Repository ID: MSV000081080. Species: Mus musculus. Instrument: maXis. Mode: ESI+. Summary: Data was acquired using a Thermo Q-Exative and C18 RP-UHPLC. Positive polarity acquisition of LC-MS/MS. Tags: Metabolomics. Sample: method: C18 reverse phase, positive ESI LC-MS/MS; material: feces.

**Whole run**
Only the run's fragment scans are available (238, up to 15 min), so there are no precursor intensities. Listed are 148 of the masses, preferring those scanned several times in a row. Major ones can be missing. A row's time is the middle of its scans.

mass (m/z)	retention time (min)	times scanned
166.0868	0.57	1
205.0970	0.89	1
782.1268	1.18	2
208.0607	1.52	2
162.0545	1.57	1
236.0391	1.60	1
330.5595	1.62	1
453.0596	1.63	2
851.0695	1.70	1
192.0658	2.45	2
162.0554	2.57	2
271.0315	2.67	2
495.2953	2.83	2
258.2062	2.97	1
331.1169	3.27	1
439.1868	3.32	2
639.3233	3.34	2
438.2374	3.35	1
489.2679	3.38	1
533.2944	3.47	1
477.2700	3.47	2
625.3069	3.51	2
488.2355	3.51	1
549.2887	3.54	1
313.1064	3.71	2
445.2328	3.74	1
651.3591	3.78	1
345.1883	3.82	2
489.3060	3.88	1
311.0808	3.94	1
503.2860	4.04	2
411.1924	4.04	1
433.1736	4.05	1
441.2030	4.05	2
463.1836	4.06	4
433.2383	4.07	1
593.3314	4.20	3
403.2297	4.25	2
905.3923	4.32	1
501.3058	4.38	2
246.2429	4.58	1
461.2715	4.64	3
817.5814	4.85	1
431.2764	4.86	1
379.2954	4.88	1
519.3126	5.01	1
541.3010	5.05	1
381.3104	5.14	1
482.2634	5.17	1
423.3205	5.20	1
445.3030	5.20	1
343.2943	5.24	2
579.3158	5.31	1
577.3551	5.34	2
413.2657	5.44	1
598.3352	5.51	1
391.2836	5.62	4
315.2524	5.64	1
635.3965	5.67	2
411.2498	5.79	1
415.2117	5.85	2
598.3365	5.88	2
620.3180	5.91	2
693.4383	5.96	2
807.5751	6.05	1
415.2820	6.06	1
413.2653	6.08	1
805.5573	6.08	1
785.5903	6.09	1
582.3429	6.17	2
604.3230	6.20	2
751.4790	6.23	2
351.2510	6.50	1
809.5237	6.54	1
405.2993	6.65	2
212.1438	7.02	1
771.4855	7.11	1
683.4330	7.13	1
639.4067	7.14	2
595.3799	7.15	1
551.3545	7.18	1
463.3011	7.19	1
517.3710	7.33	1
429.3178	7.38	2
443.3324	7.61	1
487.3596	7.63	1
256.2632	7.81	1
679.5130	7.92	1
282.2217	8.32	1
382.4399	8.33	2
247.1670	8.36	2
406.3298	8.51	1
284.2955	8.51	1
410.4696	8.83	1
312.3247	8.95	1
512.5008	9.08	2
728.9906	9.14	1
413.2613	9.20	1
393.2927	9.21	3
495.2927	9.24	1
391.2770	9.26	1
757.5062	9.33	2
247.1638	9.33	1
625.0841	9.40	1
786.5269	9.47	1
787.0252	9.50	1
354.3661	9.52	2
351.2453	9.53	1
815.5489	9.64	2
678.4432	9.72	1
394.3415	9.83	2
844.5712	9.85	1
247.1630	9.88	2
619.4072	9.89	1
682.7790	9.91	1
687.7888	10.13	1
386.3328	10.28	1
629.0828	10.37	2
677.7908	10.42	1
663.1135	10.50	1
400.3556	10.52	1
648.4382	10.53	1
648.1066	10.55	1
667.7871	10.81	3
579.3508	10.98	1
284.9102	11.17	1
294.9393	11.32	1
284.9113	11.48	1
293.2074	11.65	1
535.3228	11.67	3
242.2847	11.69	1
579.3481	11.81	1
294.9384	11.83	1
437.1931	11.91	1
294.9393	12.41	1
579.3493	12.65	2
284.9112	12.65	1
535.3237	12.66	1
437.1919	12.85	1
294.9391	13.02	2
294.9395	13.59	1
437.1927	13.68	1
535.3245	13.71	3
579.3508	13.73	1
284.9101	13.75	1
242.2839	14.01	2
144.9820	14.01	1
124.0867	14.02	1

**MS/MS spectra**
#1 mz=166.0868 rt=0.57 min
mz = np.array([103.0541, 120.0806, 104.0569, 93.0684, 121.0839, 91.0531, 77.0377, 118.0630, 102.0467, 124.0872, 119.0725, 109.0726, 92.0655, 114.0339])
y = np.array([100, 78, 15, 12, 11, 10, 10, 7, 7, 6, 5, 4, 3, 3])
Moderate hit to Phenylalanine, NC(Cc1ccccc1)C(=O)O; C9H11NO2 as [M+H]+. The formula is firmer than the structure. Belongs to Organic acids and derivatives > Carboxylic acids and derivatives.
Peaks:
  91.0531 C7H7+
  103.0541 C8H7+
  120.0806 C8H10N+

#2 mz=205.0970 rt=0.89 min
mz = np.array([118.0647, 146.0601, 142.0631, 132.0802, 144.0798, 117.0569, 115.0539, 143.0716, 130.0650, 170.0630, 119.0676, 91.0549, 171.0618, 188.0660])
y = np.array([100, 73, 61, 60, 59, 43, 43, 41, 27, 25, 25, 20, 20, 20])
[M+H]+ of C11H12N2O2; best candidate, uncertain: Tryptophan, NC(Cc1c[nH]c2ccccc12)C(=O)O. Estimated probability 0.68. Likely class: Indoles and derivatives.
Possible structures for C11H12N2O2 [M+H]+ (probability):
  Tryptophan, NC(Cc1c[nH]c2ccccc12)C(=O)O, p=68%
  something else, p=32%
Peaks:
  91.0549 C7H7+
  115.0539 C9H7+
  118.0647 C8H8N+
  130.0650 C9H8N+
  132.0802 C9H10N+
  144.0798 C10H10N+
  146.0601 C9H8NO+

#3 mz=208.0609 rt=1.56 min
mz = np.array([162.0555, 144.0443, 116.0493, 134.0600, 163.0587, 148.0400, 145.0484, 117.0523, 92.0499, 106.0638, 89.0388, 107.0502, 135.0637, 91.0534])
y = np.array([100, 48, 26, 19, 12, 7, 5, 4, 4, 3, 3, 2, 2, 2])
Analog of 2-oxo-1,2,3,4-tetrahydroquinoline-4-carboxylic acid (O=C1CC(C(=O)O)c2ccccc2N1); mass difference +15.9949, +O. (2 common, 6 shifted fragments) So [M+H]+ of C10H9NO4. Likely change: an extra oxygen (hydroxylated or oxidized form). The scaffold is a hypothesis.
Peaks:
  91.0534 C7H7+
  107.0502 C7H7O+
  134.0600 C8H8NO+
  144.0443 C9H6NO+
  148.0400 C8H6NO2+
  162.0555 C9H8NO2+

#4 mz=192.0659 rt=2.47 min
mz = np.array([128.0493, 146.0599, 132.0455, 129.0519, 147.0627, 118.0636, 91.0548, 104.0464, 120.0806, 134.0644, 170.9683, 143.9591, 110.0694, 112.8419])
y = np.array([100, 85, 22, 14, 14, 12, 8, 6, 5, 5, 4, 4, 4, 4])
[M+H]+ of C10H9NO3. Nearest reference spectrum (2-oxo-2,3-dihydro-1H-indol-3-yl)acetic acid, c12ccccc1C(CC(=O)O)C(O)=N2; the fit is partial, so an isomer is as likely. Ambiguous: 2-oxo-1,2,3,4-tetrahydroquinoline-4-carboxylic acid (O=C1CC(C(=O)O)c2ccccc2N1) fits too. (Organoheterocyclic compounds / Indoles and derivatives).
Peaks:
  91.0548 C7H7+
  128.0493 C9H6N+
  132.0455 C8H6NO+
  146.0599 C9H8NO+

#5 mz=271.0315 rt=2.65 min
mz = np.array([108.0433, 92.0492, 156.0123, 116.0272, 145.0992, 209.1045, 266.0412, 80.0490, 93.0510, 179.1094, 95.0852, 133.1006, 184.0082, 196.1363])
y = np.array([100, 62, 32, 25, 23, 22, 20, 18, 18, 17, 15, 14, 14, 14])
[M+H]+ of C9H10N4O2S2; best candidate, uncertain: sulfamethizole, Cc1nnc(NS(=O)(=O)c2ccc(N)cc2)s1.

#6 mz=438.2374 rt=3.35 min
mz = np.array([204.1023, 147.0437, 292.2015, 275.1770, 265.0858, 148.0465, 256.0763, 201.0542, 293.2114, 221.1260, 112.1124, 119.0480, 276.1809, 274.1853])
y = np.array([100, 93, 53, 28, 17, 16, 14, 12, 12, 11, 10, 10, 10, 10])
Likely Dicoumaroyl Spermidine, O=C(C=Cc1ccc(O)cc1)NCCCCNCCCNC(=O)C=Cc1ccc(O)cc1 (C25H31N3O4, [M+H]+). Estimated probability 0.74.
Possible structures for C25H31N3O4 [M+H]+ (probability):
  Dicoumaroyl Spermidine, O=C(C=Cc1ccc(O)cc1)NCCCCNCCCNC(=O)C=Cc1ccc(O)cc1, p=74%
  O=C1CC(c2ccc(O)cc2)NCCCN(C(=O)C=Cc2ccc(O)cc2)CCCCN1, p=7%
  something else, p=19%
Peaks:
  112.1124 C7H14N+
  147.0437 C9H7O2+ coumaroyl acylium
  201.0542 C12H9O3+
  204.1023 C12H14NO2+ (*CCCNC(=O)C=Cc1ccc(O)cc1)
  265.0858 C17H13O3+
  275.1770 C16H23N2O2+
  292.2015 C16H26N3O2+

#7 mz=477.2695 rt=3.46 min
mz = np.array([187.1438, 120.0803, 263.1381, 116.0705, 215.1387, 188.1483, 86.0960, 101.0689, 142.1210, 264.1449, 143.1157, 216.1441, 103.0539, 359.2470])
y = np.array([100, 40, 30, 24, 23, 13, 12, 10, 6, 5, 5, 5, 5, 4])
Likely formula C24H36N4O6 ([M+H]+, ion C24H37N4O6+). Estimated probability 0.94. Likely class: Polypeptides.
Possible structures for C24H36N4O6 [M+H]+ (probability):
  CCC(C)C(NC(=O)C(N)C(C)O)C(=O)NC(Cc1ccccc1)C(=O)N1CCCC1C(=O)O (in silico), p=13%
  CC(C)CC(NC(=O)C(N)C(C)O)C(=O)NC(Cc1ccccc1)C(=O)N1CCCC1C(=O)O (in silico), p=8%
  something else, p=79%
Peaks:
  86.0960 C5H12N+
  103.0539 C8H7+
  116.0705 C5H10NO2+
  120.0803 C8H10N+
  187.1438 C9H19N2O2+
  215.1387 C10H19N2O3+
  263.1381 C14H19N2O3+
  264.1449 C11H22NO6+
  359.2470 C20H31N4O2+

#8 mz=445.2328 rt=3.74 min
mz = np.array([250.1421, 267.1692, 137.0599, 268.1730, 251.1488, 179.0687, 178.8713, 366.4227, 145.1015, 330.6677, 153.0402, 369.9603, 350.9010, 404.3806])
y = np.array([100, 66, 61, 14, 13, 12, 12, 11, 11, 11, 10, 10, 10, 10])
[M+H]+ of C24H32N2O6; a weak lead is JBIR-94, COc1cc(CCC(=O)NCCCCNC(=O)CCc2ccc(O)c(OC)c2)ccc1O or something close to it. Estimated probability 0.50.
Possible structures for C24H32N2O6 [M+H]+ (probability):
  JBIR-94, COc1cc(CCC(=O)NCCCCNC(=O)CCc2ccc(O)c(OC)c2)ccc1O, p=40%
  COc1cc(C=NCCCCN=Cc2cc(OC)c(OC)c(OC)c2)cc(OC)c1OC, p=4%
  something else, p=56%
Peaks:
  137.0599 C8H9O2+
  145.1015 C11H13+
  153.0402 C4H9O6+
  250.1421 C14H20NO3+
  251.1488 C11H23O6+
  267.1692 C14H23N2O3+

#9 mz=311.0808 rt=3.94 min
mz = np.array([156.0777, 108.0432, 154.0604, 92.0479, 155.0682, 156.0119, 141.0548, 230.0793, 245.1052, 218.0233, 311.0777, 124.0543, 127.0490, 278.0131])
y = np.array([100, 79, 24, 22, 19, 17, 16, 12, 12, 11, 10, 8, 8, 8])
Likely Sulfadimethoxine, COc1cc(NS(=O)(=O)c2ccc(N)cc2)nc(OC)n1 (C12H14N4O4S, [M+H]+). Estimated probability 0.73. Likely class: Benzene and substituted derivatives.
Possible structures for C12H14N4O4S [M+H]+ (probability):
  Sulfadimethoxine, COc1cc(NS(=O)(=O)c2ccc(N)cc2)nc(OC)n1, p=73%
  sulphamoprine, COc1cc(OC)nc(NS(=O)(=O)c2ccc(N)cc2)n1, p=9%
  Sulfadoxine, COc1ncnc(NS(=O)(=O)c2ccc(N)cc2)c1OC, p=5%
  something else, p=13%
Peaks:
  127.0490 C5H7N2O2+
  141.0548 C7H9O3+
  154.0604 C6H8N3O2+ (*Nc1cc(OC)nc(OC)n1)
  156.0119 C6H6NO2S+ (*S(=O)(=O)c1ccc(N)cc1)
  156.0777 C6H10N3O2+ (*Nc1cc(OC)nc(OC)n1)
  218.0233 C6H8N3O4S+ (*S(=O)(=O)Nc1cc(OC)nc(OC)n1)
  245.1052 C12H13N4O2+
  311.0777 precursor

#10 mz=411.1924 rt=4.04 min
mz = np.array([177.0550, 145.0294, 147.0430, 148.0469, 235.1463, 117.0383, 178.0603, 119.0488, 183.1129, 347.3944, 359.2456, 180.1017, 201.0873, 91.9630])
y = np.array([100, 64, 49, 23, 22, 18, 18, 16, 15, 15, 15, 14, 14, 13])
[M+H]+ of C23H26N2O5; a weak lead is COc1cc(C=CC(=O)NCCCCNC(=O)C=Cc2ccc(O)cc2)ccc1O or something close to it. Estimated probability 0.50.
Possible structures for C23H26N2O5 [M+H]+ (probability):
  COc1cc(C=CC(=O)NCCCCNC(=O)C=Cc2ccc(O)cc2)ccc1O, p=40%
  Coumaroyl feruloylputrescine, COc1cc(C=CC(=O)N(CCCCN)C(=O)C=Cc2ccc(O)cc2)ccc1O, p=5%
  something else, p=55%
Peaks:
  119.0488 C8H7O+
  145.0294 C9H5O2+
  147.0430 C9H7O2+
  177.0550 C10H9O3+
  180.1017 C10H14NO2+
  183.1129 C9H15N2O2+
  201.0873 C8H13N2O4+
  235.1463 C18H19+

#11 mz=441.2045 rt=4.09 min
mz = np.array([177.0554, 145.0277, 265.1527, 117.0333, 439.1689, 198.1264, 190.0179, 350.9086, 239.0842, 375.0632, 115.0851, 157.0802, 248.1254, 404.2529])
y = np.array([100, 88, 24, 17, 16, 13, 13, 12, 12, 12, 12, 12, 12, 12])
[M+H]+ of C24H28N2O6; probably Diferuloyl putrescine, COc1cc(C=CC(=O)NCCCCNC(=O)C=Cc2ccc(O)c(OC)c2)ccc1O or a near isomer. Estimated probability 0.76.
Possible structures for C24H28N2O6 [M+H]+ (probability):
  Diferuloyl putrescine, COc1cc(C=CC(=O)NCCCCNC(=O)C=Cc2ccc(O)c(OC)c2)ccc1O, p=45%
  COc1ccc(C=CC(=O)NCCCCNC(=O)C=Cc2ccc(OC)c(O)c2)cc1O, p=6%
  something else, p=49%
Peaks:
  117.0333 C8H5O+
  145.0277 C9H5O2+
  177.0554 C10H9O3+
  198.1264 C14H16N+
  239.0842 C19H11+
  265.1527 C14H21N2O3+

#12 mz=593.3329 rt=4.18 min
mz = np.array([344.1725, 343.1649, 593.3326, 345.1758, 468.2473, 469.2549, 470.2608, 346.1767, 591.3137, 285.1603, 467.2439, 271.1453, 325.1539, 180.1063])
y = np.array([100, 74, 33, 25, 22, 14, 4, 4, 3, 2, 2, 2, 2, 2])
Likely formula C33H44N4O6 ([M+H]+, ion C33H45N4O6+). Estimated probability 0.88. Likely class: Tetrapyrroles and derivatives.
Possible structures for C33H44N4O6 [M+H]+ (probability):
  CCC1=C(C)C(=O)NC1CC1=NC(=Cc2[nH]c(CC3NC(=O)C(CC)C3C)c(C)c2CCC(=O)O)C(CCC(=O)O)=C1C (in silico), p=12%
  CCC=C(C)C(Cc1[nH]c(C=C2N=C(CC3NC(=O)C(C)=C3CC)C(C)=C2CCC(=O)O)c(CCC(=O)O)c1C)NC=O, p=4%
  something else, p=84%
Peaks:
  343.1649 C19H23N2O4+
  468.2473 C26H34N3O5+
  469.2549 C28H37O6+
  593.3326 precursor

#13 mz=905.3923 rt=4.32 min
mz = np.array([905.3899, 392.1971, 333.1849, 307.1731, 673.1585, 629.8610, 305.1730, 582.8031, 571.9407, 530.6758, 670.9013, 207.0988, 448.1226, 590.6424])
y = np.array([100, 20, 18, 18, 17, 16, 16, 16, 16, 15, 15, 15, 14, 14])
[M+Na]+ of C49H54N8O8; best candidate, uncertain: Velpatasvir, COCC1CC(c2ncc(-c3ccc4c(c3)COc3cc5c(ccc6nc(C7CCC(C)N7C(=O)C(NC(=O)OC)C(C)C)[nH]c65)cc3-4)[nH]2)N(C(=O)C(NC(=O)OC)c2ccccc2)C1. A better scan would help confirm this. Estimated probability 0.57.
Possible structures for C49H54N8O8 [M+Na]+ (probability):
  Velpatasvir, COCC1CC(c2ncc(-c3ccc4c(c3)COc3cc5c(ccc6nc(C7CCC(C)N7C(=O)C(NC(=O)OC)C(C)C)[nH]c65)cc3-4)[nH]2)N(C(=O)C(NC(=O)OC)c2ccccc2)C1, p=57%
  COCC1CC(c2ncc(-c3ccc4c(c3)COc3cc5c(ccc6[nH]c(C7CC(C)CN7C(=O)C(NC(=O)OC)C(C)C)nc65)cc3-4)[nH]2)N(C(=O)C(NC(=O)OC)c2ccccc2)C1, p=11%
  something else, p=32%
Peaks:
  673.1585 C39H26N2NaO8+
  905.3899 precursor

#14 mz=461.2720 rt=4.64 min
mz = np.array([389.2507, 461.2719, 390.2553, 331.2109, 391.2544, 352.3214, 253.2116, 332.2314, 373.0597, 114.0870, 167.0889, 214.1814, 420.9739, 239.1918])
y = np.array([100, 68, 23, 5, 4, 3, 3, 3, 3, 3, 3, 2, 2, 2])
Likely formula C21H42O9 ([M+Na]+, ion C21H42NaO9+). A better scan would help confirm this. Estimated probability 0.91.
Possible structures for C21H42O9 [M+Na]+ (probability):
  CCCCCCOCCOCCOCCOCCOCCOCCOCCC(=O)O, p=35%
  CC(O)COC(C)COC(C)COC(C)COC(C)COC(C)COCCC(=O)O, p=15%
  something else, p=50%

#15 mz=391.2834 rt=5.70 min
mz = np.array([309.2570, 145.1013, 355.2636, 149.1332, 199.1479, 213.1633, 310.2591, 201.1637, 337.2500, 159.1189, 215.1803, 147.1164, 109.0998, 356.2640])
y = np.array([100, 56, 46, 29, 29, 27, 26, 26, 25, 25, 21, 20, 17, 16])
Level 2: 12-Ketolithocholic acid | C24H38O4 | [M+H]+ | CC(CCC(=O)O)C1CCC2C3CCC4CC(O)CCC4(C)C3CC(=O)C12C. (Steroids and steroid derivatives).
Peaks:
  109.0998 C8H13+
  145.1013 C11H13+
  147.1164 C11H15+
  149.1332 C11H17+
  199.1479 C15H19+
  201.1637 C15H21+
  213.1633 C16H21+
  215.1803 C16H23+
  309.2570 C23H33+
  337.2500 C24H33O+
  355.2636 C24H35O2+

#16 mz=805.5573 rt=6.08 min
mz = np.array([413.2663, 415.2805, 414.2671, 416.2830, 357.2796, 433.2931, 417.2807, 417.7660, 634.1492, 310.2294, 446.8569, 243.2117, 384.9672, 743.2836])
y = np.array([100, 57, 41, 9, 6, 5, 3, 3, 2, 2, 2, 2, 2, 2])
[M+Na]+ of C48H78O8; a weak lead is CC(CCC(=O)O)C1CCC2C3C(O)CC4CC(OC(=O)CCC(C)C5CCC6C7C(O)CC8CC(O)CCC8(C)C7CC(O)C56C)CCC4(C)C3CCC12C or something close to it. Another ion of the same compound would help confirm this. Estimated probability 0.51.
Peaks:
  357.2796 C24H37O2+
  415.2805 C24H40NaO4+

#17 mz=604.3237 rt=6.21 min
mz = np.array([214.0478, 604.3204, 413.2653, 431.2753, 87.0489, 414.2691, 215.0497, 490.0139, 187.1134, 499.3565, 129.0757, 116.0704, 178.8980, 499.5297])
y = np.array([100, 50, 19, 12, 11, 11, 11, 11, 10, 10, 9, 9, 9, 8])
Likely formula C34H47NO7 ([M+Na]+, ion C34H47NNaO7+). Estimated probability 0.82. Likely class: Steroids and steroid derivatives. Another ion of the same compound would help confirm this.
Peaks:
  116.0704 C5H10NO2+
  214.0478 C10H9NNaO3+
  604.3204 precursor

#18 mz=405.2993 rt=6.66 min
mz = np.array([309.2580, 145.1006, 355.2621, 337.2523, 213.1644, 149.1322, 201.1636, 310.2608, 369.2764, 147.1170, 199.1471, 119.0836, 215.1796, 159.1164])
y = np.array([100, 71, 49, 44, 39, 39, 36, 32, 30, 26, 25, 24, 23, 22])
Formula C25H40O4, ion [M+H]+. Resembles methyl (3alpha)-3-hydroxy-12-oxocholan-24-oate (COC(=O)CCC(C)C1CCC2C3CCC4CC(O)CCC4(C)C3CC(=O)C12C) but not peak for peak; possibly an isomer. Class: Lipids and lipid-like molecules / Steroids and steroid derivatives.
Peaks:
  145.1006 C11H13+
  147.1170 C11H15+
  149.1322 C11H17+
  159.1164 C12H15+
  199.1471 C15H19+
  201.1636 C15H21+
  213.1644 C16H21+
  215.1796 C16H23+
  309.2580 C23H33+
  337.2523 C24H33O+
  355.2621 C24H35O2+
  369.2764 C25H37O2+

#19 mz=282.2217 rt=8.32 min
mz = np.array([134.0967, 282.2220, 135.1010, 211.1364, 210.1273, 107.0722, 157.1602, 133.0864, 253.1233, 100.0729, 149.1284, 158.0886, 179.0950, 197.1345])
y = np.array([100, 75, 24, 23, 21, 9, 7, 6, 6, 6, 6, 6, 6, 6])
[M+H]+ of C20H27N; a weak lead is DBDPA, CC(C)(C)c1ccc(Nc2ccc(C(C)(C)C)cc2)cc1 or something close to it. Estimated probability 0.59.
Possible structures for C20H27N [M+H]+ (probability):
  DBDPA, CC(C)(C)c1ccc(Nc2ccc(C(C)(C)C)cc2)cc1, p=43%
  N-phenyl-4-(2,4,4-trimethylpentan-2-yl)aniline, CC(C)(C)CC(C)(C)c1ccc(Nc2ccccc2)cc1, p=36%
  something else, p=21%
Peaks:
  134.0967 C9H12N+
  210.1273 C15H16N+
  282.2220 precursor

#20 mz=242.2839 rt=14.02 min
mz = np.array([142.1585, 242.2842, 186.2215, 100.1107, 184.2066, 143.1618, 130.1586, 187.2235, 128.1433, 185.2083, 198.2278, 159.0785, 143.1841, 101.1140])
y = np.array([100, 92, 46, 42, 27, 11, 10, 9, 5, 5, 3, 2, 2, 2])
Likely Tetrabutylammonium, CCCC[N+](CCCC)(CCCC)CCCC (C16H36N, [M]+). Estimated probability 0.81. Likely class: Organonitrogen compounds.
Possible structures for C16H36N [M]+ (probability):
  Tetrabutylammonium, CCCC[N+](CCCC)(CCCC)CCCC, p=81%
  something else, p=19%
Peaks:
  100.1107 C6H14N+
  128.1433 C8H18N+
  130.1586 C8H20N+
  142.1585 C9H20N+
  184.2066 C12H26N+
  186.2215 C12H28N+
  242.2842 precursor

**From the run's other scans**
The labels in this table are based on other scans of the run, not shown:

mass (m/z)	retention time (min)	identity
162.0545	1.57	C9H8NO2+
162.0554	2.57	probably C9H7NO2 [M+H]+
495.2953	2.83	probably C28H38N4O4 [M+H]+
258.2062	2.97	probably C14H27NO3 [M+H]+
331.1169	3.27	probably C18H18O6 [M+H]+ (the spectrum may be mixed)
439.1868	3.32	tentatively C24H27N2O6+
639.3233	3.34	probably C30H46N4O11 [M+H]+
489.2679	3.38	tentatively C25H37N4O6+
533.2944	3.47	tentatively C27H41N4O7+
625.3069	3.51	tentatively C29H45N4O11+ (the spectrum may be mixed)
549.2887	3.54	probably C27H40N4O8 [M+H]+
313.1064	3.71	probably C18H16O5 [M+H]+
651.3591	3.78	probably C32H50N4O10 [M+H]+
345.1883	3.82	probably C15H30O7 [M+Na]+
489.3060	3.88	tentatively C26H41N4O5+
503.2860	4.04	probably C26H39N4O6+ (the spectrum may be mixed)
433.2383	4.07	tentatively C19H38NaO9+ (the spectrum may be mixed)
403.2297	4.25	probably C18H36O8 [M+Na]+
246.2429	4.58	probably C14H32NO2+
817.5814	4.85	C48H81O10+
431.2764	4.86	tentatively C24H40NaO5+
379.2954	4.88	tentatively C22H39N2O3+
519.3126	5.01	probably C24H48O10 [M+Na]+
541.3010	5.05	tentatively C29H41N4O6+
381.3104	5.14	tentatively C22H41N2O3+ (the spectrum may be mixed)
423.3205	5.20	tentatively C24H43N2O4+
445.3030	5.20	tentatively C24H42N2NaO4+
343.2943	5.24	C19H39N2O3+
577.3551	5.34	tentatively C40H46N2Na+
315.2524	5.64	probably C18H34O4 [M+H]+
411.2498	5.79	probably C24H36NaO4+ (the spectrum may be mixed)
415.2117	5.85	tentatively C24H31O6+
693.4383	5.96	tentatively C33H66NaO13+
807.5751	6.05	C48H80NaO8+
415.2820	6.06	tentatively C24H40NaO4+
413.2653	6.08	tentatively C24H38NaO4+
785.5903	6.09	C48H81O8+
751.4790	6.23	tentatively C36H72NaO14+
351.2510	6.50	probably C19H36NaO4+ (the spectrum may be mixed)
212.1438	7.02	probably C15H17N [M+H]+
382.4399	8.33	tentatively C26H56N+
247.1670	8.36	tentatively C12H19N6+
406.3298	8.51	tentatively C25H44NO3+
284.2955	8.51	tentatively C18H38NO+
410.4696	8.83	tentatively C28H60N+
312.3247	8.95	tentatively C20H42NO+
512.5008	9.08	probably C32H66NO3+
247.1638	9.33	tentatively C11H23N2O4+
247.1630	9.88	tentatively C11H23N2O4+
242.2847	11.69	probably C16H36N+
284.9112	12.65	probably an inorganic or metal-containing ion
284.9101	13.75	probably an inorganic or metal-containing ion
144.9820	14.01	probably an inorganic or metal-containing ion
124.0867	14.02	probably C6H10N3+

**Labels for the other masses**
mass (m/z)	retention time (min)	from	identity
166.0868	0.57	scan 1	tentatively Phenylalanine or an isomer, C9H11NO2 [M+H]+
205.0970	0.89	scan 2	tentatively Tryptophan, C11H12N2O2 [M+H]+
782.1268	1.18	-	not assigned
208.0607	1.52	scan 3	probably C10H9NO4 [M+H]+
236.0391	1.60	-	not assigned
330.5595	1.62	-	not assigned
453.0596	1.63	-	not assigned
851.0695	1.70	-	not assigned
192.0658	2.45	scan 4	tentatively (2-oxo-2,3-dihydro-1H-indol-3-yl)acetic acid or an isomer, C10H9NO3 [M+H]+
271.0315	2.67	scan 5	tentatively sulfamethizole, C9H10N4O2S2 [M+H]+, often an added standard
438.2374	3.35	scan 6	likely Dicoumaroyl Spermidine, C25H31N3O4 [M+H]+
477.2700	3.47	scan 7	probably C24H36N4O6 [M+H]+
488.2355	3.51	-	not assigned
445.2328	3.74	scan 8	tentatively JBIR-94 or an isomer, C24H32N2O6 [M+H]+
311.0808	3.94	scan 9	likely Sulfadimethoxine, C12H14N4O4S [M+H]+, often an added standard
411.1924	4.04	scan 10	tentatively COc1cc(C=CC(=O)NCCCCNC(=O)C=Cc2ccc(O)cc2)ccc1O or an isomer, C23H26N2O5 [M+H]+
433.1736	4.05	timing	probably [M+Na]+ of the molecule that gives 411.1924 (C23H26N2O5)
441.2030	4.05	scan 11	likely Diferuloyl putrescine or an isomer, C24H28N2O6 [M+H]+
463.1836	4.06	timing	probably [M+Na]+ of the molecule that gives 441.2030 (likely Diferuloyl putrescine or an isomer)
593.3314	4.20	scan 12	probably C33H44N4O6 [M+H]+
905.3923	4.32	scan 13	tentatively Velpatasvir, C49H54N8O8 [M+Na]+
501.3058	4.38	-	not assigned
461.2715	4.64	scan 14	probably C21H42O9 [M+Na]+
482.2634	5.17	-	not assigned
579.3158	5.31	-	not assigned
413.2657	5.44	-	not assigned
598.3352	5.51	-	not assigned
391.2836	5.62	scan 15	putatively 12-Ketolithocholic acid, C24H38O4 [M+H]+
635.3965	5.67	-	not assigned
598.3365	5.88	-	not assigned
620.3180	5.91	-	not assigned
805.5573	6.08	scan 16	tentatively CC(CCC(=O)O)C1CCC2C3C(O)CC4CC(OC(=O)CCC(C)C5CCC6C7C(O)CC8CC(O)CCC8(C)C7CC(O)C56C)CCC4(C)C3CCC12C or an isomer, C48H78O8 [M+Na]+
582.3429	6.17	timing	probably [M+H]+ of the molecule that gives 604.3230 (C34H47NO7)
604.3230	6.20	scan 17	probably C34H47NO7 [M+Na]+
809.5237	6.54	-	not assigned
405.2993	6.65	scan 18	tentatively methyl (3alpha)-3-hydroxy-12-oxocholan-24-oate or an isomer, C25H40O4 [M+H]+
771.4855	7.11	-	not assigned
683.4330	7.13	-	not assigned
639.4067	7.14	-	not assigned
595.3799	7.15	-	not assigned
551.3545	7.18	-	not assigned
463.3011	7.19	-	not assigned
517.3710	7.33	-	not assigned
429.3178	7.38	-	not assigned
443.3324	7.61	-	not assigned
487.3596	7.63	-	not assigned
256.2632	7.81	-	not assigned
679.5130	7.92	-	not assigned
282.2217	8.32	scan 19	tentatively DBDPA or an isomer, C20H27N [M+H]+, usually a lab contaminant
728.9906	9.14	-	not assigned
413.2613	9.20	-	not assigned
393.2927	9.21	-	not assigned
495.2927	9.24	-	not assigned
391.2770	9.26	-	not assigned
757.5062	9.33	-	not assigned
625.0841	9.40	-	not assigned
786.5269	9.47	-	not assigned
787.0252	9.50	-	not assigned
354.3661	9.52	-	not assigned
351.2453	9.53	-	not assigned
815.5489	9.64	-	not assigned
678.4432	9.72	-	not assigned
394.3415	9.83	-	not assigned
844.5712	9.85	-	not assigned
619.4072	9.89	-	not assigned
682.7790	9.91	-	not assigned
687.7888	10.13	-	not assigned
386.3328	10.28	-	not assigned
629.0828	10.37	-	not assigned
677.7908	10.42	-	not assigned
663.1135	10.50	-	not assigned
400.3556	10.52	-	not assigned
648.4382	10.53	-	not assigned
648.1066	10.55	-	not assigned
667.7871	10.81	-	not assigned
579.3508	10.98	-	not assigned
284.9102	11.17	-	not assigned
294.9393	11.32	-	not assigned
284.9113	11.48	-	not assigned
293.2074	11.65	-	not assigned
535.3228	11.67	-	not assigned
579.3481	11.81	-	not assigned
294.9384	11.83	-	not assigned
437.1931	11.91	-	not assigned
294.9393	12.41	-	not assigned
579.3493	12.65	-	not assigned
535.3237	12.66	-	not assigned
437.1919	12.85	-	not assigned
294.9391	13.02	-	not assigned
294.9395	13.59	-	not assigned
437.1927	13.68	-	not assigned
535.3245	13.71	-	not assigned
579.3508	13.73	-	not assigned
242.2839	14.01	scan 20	likely Tetrabutylammonium, C16H36N [M]+, usually a lab contaminant

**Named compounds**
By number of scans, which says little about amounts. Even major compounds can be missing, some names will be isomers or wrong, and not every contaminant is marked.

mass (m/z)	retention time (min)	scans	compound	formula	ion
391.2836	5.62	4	putatively 12-Ketolithocholic acid	C24H38O4	[M+H]+
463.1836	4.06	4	likely Diferuloyl putrescine or an isomer	C24H28N2O6	probably [M+Na]+
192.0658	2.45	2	tentatively (2-oxo-2,3-dihydro-1H-indol-3-yl)acetic acid or an isomer	C10H9NO3	[M+H]+
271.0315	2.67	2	tentatively sulfamethizole, often an added standard	C9H10N4O2S2	[M+H]+
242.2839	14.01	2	likely Tetrabutylammonium, usually a lab contaminant	C16H36N	[M]+
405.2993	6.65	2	tentatively methyl (3alpha)-3-hydroxy-12-oxocholan-24-oate or an isomer	C25H40O4	[M+H]+
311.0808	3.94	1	likely Sulfadimethoxine, often an added standard	C12H14N4O4S	[M+H]+
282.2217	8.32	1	tentatively DBDPA or an isomer, usually a lab contaminant	C20H27N	[M+H]+
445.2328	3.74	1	tentatively JBIR-94 or an isomer	C24H32N2O6	[M+H]+
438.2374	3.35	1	likely Dicoumaroyl Spermidine	C25H31N3O4	[M+H]+
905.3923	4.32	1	tentatively Velpatasvir	C49H54N8O8	[M+Na]+
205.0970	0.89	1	tentatively Tryptophan	C11H12N2O2	[M+H]+
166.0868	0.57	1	tentatively Phenylalanine or an isomer	C9H11NO2	[M+H]+
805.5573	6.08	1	tentatively CC(CCC(=O)O)C1CCC2C3C(O)CC4CC(OC(=O)CCC(C)C5CCC6C7C(O)CC8CC(O)CCC8(C)C7CC(O)C56C)CCC4(C)C3CCC12C or an isomer	C48H78O8	[M+Na]+
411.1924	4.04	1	tentatively COc1cc(C=CC(=O)NCCCCNC(=O)C=Cc2ccc(O)cc2)ccc1O or an isomer	C23H26N2O5	[M+H]+